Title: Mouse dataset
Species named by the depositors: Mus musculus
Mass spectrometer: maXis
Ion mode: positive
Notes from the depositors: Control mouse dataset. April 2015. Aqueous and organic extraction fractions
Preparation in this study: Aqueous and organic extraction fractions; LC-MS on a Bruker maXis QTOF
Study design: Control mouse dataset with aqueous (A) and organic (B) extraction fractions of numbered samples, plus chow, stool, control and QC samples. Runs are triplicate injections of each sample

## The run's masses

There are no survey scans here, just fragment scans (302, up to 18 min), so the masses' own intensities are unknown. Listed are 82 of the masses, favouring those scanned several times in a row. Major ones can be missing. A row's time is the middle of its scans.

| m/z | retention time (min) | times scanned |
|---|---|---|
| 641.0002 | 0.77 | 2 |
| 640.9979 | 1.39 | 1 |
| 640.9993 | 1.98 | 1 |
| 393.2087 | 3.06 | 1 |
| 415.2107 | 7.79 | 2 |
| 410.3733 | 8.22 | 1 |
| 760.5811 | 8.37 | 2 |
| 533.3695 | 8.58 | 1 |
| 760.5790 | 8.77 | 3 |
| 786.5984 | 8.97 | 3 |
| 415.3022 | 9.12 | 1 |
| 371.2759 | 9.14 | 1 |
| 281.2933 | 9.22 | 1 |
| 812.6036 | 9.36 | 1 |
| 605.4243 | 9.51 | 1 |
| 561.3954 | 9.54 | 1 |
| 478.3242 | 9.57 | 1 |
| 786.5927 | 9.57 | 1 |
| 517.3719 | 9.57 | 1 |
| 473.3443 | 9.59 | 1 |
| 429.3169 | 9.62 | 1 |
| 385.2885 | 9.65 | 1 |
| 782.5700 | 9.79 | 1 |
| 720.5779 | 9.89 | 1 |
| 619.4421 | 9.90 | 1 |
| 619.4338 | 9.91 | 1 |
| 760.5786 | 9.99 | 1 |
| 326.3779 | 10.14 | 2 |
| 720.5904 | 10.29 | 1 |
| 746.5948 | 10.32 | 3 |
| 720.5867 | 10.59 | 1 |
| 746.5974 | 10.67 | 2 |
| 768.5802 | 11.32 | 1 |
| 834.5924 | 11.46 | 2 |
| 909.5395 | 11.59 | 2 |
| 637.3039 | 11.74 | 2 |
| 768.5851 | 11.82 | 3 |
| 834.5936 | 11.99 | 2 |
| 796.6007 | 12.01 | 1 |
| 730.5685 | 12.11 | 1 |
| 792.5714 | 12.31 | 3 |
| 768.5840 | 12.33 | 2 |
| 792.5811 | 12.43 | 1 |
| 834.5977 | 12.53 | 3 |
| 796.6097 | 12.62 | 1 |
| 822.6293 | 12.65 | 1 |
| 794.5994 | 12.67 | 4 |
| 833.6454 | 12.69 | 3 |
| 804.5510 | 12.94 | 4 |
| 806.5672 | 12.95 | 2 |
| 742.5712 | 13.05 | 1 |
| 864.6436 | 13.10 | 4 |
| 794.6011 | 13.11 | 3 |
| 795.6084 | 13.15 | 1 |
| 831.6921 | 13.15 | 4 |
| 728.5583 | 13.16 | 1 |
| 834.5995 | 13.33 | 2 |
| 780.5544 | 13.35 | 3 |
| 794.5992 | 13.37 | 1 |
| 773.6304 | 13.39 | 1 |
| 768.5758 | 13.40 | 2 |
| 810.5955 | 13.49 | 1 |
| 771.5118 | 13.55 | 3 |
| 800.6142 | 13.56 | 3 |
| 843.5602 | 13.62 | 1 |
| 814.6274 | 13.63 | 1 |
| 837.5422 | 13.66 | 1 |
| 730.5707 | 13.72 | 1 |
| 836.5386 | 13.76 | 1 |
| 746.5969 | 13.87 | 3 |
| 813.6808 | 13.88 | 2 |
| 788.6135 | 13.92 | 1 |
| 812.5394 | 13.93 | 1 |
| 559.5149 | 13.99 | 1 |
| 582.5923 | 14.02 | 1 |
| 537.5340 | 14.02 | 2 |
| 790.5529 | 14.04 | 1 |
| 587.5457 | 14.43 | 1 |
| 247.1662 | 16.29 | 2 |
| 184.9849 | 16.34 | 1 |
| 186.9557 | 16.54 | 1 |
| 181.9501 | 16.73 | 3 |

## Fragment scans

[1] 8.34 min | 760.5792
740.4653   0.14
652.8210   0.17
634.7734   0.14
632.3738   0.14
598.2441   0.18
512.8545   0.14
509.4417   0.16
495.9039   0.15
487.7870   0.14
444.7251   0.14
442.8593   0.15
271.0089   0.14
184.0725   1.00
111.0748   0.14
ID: Fragments are those of a phosphatidylcholine. Mass fits PC 34:1, C42H82NO8P, as [M+H]+. Sum composition; the individual chains are not resolved.

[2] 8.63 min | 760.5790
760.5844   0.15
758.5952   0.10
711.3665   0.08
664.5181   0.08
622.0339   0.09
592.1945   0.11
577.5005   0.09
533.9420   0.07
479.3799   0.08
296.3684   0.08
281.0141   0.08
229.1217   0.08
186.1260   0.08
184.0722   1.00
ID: phosphatidylcholine; PC 34:1; C42H82NO8P; [M+H]+. Sum composition; the individual chains are not resolved.
Fragment ions:
m/z 760.5844 C42H83NO8P+ precursor
m/z 229.1217 C15H17O2+
m/z 186.1260 C13H16N+

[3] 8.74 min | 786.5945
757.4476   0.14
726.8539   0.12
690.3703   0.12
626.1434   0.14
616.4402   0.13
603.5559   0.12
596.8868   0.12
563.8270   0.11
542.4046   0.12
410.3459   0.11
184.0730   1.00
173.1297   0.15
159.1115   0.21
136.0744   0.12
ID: [M+H]+ of PC 36:2, C44H84NO8P (rule-based lipid annotation).
Fragment ions:
m/z 136.0744 C8H10NO+

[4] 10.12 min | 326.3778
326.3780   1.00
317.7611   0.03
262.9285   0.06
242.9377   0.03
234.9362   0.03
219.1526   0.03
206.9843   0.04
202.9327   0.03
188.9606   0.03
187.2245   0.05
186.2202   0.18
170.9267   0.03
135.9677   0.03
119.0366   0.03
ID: [M]+ of C22H48N; a weak lead is Didecyl-dimethylammonium, CCCCCCCCCC[N+](C)(C)CCCCCCCCCC or something close to it.

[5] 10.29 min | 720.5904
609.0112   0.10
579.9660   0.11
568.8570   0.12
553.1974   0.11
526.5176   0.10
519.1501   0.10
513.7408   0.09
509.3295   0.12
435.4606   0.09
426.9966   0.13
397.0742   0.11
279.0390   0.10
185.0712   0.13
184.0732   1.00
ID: [M+H]+ of PC O-32:0, C40H82NO7P (rule-based lipid annotation). Sum composition; the individual chains are not resolved.
Fragment ions:
m/z 526.5176 C33H68NO3+ (C7H15O4P lost)

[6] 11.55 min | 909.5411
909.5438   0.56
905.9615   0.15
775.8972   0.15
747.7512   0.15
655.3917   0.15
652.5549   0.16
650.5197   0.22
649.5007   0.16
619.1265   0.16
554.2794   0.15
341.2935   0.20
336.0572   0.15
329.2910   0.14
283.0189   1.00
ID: Likely the lipid PI 38:4 (C47H83O13P, [M+Na]+). (p = 0.74)

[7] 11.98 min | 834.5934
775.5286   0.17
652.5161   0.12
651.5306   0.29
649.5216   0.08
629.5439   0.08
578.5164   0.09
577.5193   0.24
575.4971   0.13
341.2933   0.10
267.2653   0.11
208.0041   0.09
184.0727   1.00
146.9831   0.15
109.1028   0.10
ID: C48H85NO8P+; most likely C48H84NO8P as [M+H]+. No structure assigned. A better scan would help confirm this. (p = 0.74).
Fragment ions:
m/z 775.5286 C45H76O8P+ (C3H9N lost)
m/z 577.5193 C37H69O4+
m/z 267.2653 C18H35O+
m/z 146.9831 C4H4O4P+

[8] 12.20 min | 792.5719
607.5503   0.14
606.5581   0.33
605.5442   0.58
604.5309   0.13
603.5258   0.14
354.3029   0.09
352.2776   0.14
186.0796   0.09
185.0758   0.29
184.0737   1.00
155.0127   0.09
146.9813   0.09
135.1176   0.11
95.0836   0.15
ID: C42H83NO10P+; most likely C42H82NO10P as [M+H]+. No structure assigned. (p = 1.00). Class: Glycerophospholipids.
Fragment ions:
m/z 606.5581 C35H77NO4P+ (C7H6O6 lost)
m/z 604.5309 C38H70NO4+
m/z 135.1176 C10H15+

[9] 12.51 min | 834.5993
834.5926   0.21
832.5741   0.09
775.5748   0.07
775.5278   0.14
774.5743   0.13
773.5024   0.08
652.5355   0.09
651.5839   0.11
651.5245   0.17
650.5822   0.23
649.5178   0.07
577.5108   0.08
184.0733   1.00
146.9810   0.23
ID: C48H85NO8P+; most likely C48H84NO8P as [M+H]+. No structure assigned. (p = 0.92). Class: Glycerophospholipids.
Fragment ions:
m/z 834.5926 C48H85NO8P+ precursor
m/z 775.5278 C45H76O8P+ (C3H9N lost)
m/z 774.5743 C46H81NO6P+ (C2H4O2 lost)

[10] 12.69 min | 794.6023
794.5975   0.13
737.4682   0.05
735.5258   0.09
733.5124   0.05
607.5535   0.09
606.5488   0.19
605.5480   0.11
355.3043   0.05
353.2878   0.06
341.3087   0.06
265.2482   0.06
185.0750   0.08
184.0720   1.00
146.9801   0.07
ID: Likely the lipid PC O-38:5 (C46H84NO7P, [M+H]+). (p = 0.74).
Fragment ions:
m/z 794.5975 C46H85NO7P+ precursor
m/z 735.5258 C43H76O7P+ (C3H9N lost)
m/z 605.5480 C39H73O4+ (C7H12NO3P lost)

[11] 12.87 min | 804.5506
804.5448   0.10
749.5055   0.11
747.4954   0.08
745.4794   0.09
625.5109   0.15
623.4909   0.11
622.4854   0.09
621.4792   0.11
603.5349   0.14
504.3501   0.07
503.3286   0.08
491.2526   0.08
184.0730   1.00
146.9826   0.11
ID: C46H79NO8P+; most likely C46H78NO8P as [M+H]+. No structure assigned. (p = 0.81). Class: Glycerophospholipids.
Fragment ions:
m/z 804.5448 C46H79NO8P+ precursor
m/z 749.5055 C43H74O8P+ (C3H5N lost)
m/z 747.4954 C43H72O8P+ (C3H7N lost)
m/z 745.4794 C43H70O8P+ (C3H9N lost)
m/z 603.5349 C39H71O4+
m/z 503.3286 C30H48O4P+
m/z 491.2526 C27H40O6P+
m/z 146.9826 C4H4O4P+

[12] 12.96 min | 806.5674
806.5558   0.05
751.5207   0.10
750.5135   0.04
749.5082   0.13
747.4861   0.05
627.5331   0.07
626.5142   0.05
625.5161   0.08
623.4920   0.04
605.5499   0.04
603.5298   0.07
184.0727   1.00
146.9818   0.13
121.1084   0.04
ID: C46H81NO8P+; most likely C46H80NO8P as [M+H]+. No structure assigned. (p = 0.90). Class: Glycerophospholipids.
Fragment ions:
m/z 751.5207 C43H76O8P+ (C3H5N lost)
m/z 749.5082 C43H74O8P+ (C3H7N lost)
m/z 627.5331 C41H71O4+ (C5H10NO4P lost)
m/z 603.5298 C39H71O4+

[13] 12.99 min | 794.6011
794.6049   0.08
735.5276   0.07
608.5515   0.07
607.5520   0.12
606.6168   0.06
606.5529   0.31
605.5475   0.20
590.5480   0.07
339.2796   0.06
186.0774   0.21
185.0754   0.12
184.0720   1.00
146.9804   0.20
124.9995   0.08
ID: Likely the lipid PC O-38:5 (C46H84NO7P, [M+H]+). (p = 0.77).
Fragment ions:
m/z 794.6049 C46H85NO7P+ precursor
m/z 735.5276 C43H76O7P+ (C3H9N lost)
m/z 606.6168 C40H80NO2+ (C6H5O5P lost)
m/z 606.5529 C35H77NO4P+ (C11H8O3 lost)
m/z 605.5475 C39H73O4+ (C7H12NO3P lost)
m/z 590.5480 C38H72NO3+
m/z 124.9995 C2H6O4P+

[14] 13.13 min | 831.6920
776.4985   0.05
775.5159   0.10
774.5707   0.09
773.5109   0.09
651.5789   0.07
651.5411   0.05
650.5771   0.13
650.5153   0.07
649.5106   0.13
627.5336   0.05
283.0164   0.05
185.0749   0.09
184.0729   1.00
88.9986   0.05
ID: Likely the lipid SM 42:1;O3 (C47H95N2O7P, [M+H]+). (p = 0.74).
Fragment ions:
m/z 651.5411 C35H76N2O6P+ (C12H20O lost)
m/z 649.5106 C36H74O7P+ (C11H22N2 lost)

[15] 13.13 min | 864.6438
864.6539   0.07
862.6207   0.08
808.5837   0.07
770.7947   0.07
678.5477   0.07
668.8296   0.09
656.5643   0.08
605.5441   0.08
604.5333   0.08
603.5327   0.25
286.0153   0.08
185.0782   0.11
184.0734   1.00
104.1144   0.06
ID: Level 3: PC 42:5 | C50H90NO8P | [M+H]+.
Fragment ions:
m/z 864.6539 C50H91NO8P+ precursor
m/z 808.5837 C46H83NO8P+ (C4H8 lost)
m/z 603.5327 C39H71O4+

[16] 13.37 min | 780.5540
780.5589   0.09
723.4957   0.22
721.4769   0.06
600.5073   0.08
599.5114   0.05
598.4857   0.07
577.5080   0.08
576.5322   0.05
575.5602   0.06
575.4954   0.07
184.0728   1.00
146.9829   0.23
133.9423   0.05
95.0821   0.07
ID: C44H79NO8P+; most likely C44H78NO8P as [M+H]+. No structure assigned. (p = 0.98).
Fragment ions:
m/z 780.5589 C44H79NO8P+ precursor
m/z 723.4957 C41H72O8P+ (C3H7N lost)
m/z 721.4769 C41H70O8P+ (C3H9N lost)
m/z 599.5114 C36H72O4P+ (C8H7NO4 lost)
m/z 576.5322 C37H70NO3+
m/z 146.9829 C4H4O4P+

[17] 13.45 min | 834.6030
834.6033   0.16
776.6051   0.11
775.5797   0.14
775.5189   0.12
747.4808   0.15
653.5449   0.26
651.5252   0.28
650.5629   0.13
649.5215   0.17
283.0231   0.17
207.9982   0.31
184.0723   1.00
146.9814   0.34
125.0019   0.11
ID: Likely the lipid PC 40:6 (C48H84NO8P, [M+H]+). (p = 0.74).
Fragment ions:
m/z 834.6033 C48H85NO8P+ precursor
m/z 775.5797 C46H82NO6P+•
m/z 775.5189 C45H76O8P+ (C3H9N lost)

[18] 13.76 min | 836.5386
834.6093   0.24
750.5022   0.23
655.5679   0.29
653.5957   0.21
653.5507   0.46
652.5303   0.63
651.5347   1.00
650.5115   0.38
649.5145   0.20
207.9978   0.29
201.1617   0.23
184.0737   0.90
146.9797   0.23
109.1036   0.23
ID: Likely the lipid PS 40:6 (C46H78NO10P, [M+H]+). (p = 0.74).
Fragment ions:
m/z 750.5022 C42H73NO8P+ (C4H6O2 lost)
m/z 655.5679 C43H75O4+ (C3H4NO6P lost)
m/z 653.5507 C43H73O4+ (C3H6NO6P lost)
m/z 201.1617 C15H21+
m/z 146.9797 C3HNO6+•

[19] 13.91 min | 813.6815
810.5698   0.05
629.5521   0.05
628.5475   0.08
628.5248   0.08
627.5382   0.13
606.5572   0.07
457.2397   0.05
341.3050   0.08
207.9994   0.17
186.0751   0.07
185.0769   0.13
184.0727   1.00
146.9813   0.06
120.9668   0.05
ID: C47H94N2O6P+; most likely C47H93N2O6P as [M+H]+. No structure assigned. (p = 0.98). Class: Sphingolipids.
Fragment ions:
m/z 606.5572 C35H77NO4P+
m/z 207.9994 C5H7NO6P+

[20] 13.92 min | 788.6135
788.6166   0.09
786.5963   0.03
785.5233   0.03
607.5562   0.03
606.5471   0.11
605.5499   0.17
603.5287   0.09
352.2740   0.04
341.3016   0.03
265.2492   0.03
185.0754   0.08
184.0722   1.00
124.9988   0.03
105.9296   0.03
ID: Fragments are those of a phosphatidylcholine. Mass fits PC 36:1, C44H86NO8P, as [M+H]+.
Fragment ions:
m/z 788.6166 C44H87NO8P+ precursor
m/z 605.5499 C39H73O4+ (C5H14NO4P lost)
m/z 603.5287 C39H71O4+

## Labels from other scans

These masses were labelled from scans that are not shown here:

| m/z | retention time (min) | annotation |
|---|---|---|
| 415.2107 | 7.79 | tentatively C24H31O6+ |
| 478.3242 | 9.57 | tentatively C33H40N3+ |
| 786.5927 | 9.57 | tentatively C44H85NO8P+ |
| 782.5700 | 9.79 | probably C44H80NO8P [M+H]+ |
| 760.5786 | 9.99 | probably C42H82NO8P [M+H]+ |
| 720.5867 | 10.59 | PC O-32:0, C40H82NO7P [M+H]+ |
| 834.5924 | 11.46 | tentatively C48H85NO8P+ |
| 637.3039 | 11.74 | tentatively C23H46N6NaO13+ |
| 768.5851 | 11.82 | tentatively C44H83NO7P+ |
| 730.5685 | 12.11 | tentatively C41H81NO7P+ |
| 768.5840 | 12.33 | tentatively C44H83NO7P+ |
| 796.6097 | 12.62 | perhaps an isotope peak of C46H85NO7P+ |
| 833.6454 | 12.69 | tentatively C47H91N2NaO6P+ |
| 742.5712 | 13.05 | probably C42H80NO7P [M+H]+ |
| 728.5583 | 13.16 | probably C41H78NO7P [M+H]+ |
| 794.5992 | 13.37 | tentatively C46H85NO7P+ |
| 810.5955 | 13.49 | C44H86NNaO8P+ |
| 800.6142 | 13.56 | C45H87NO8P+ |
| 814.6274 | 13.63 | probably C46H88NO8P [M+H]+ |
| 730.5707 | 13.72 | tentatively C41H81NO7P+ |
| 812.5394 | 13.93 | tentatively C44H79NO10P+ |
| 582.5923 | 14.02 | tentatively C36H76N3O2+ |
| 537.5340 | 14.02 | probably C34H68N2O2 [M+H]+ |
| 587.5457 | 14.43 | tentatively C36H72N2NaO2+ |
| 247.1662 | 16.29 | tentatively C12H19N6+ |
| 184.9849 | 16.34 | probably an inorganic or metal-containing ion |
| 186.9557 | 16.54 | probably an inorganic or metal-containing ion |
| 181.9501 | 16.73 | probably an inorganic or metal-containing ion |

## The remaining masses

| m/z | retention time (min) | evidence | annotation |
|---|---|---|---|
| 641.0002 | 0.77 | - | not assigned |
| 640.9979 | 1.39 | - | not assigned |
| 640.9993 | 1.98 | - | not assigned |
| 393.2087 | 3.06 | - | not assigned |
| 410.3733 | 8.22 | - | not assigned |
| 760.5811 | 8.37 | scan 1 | PC 34:1, C42H82NO8P [M+H]+ |
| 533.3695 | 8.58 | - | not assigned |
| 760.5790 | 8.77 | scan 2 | PC 34:1, C42H82NO8P [M+H]+ |
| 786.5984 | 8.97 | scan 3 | PC 36:2, C44H84NO8P [M+H]+ |
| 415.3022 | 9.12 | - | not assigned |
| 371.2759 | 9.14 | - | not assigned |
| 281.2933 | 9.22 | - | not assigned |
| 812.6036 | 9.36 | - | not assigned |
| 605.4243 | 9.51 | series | likely an ethoxylated polymer, one of a series 44.026 Da apart in neutral mass |
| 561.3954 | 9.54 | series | likely an ethoxylated polymer, one of a series 44.026 Da apart in neutral mass |
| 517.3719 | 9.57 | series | likely an ethoxylated polymer, one of a series 44.026 Da apart in neutral mass |
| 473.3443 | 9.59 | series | likely an ethoxylated polymer, one of a series 44.026 Da apart in neutral mass |
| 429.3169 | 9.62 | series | likely an ethoxylated polymer, one of a series 44.026 Da apart in neutral mass |
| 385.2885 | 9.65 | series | likely an ethoxylated polymer, one of a series 44.026 Da apart in neutral mass |
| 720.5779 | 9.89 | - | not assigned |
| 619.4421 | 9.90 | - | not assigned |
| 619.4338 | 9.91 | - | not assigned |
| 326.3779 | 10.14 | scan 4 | tentatively Didecyl-dimethylammonium or an isomer, C22H48N [M]+, usually a lab contaminant |
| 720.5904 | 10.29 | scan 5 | PC O-32:0, C40H82NO7P [M+H]+ |
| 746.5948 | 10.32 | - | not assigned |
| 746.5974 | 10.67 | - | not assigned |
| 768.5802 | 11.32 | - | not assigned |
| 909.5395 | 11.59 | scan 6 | likely PI 38:4, C47H83O13P [M+Na]+ |
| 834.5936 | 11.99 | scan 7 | probably C48H84NO8P [M+H]+ |
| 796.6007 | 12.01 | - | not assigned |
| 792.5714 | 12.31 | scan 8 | probably C42H82NO10P [M+H]+ |
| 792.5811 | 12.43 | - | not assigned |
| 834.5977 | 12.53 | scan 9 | probably C48H84NO8P [M+H]+ |
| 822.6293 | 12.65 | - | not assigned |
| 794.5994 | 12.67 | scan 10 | likely PC O-38:5, C46H84NO7P [M+H]+ |
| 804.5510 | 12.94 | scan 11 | probably C46H78NO8P [M+H]+ |
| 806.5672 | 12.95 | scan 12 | probably C46H80NO8P [M+H]+ |
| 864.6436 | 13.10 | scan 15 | PC 42:5, C50H90NO8P [M+H]+ |
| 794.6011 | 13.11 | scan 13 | likely PC O-38:5, C46H84NO7P [M+H]+ |
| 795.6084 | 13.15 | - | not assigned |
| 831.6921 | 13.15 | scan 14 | likely SM 42:1;O3, C47H95N2O7P [M+H]+ |
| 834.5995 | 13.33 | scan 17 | likely PC 40:6, C48H84NO8P [M+H]+ |
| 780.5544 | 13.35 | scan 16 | probably C44H78NO8P [M+H]+ |
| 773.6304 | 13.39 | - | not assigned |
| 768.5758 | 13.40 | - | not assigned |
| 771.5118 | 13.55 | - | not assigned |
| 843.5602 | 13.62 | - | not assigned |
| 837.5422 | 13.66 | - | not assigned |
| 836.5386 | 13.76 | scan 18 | likely PS 40:6, C46H78NO10P [M+H]+ |
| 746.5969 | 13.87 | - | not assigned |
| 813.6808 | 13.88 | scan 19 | probably C47H93N2O6P [M+H]+ |
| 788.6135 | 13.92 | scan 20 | PC 36:1, C44H86NO8P [M+H]+ |
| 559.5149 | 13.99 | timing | probably [M+Na]+ of the molecule that gives 537.5340 (C34H68N2O2) |
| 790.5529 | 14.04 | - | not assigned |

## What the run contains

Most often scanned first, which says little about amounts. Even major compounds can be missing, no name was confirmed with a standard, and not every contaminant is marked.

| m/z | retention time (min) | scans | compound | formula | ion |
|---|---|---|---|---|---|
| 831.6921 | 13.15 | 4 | likely SM 42:1;O3 | C47H95N2O7P | [M+H]+ |
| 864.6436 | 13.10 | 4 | PC 42:5 | C50H90NO8P | [M+H]+ |
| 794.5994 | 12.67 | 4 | likely PC O-38:5 | C46H84NO7P | [M+H]+ |
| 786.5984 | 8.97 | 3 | PC 36:2 | C44H84NO8P | [M+H]+ |
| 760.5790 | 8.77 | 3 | PC 34:1 | C42H82NO8P | [M+H]+ |
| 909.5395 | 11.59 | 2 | likely PI 38:4 | C47H83O13P | [M+Na]+ |
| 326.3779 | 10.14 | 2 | tentatively Didecyl-dimethylammonium or an isomer, usually a lab contaminant | C22H48N | [M]+ |
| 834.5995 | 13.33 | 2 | likely PC 40:6 | C48H84NO8P | [M+H]+ |
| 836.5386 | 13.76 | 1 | likely PS 40:6 | C46H78NO10P | [M+H]+ |
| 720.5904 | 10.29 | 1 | PC O-32:0 | C40H82NO7P | [M+H]+ |
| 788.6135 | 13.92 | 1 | PC 36:1 | C44H86NO8P | [M+H]+ |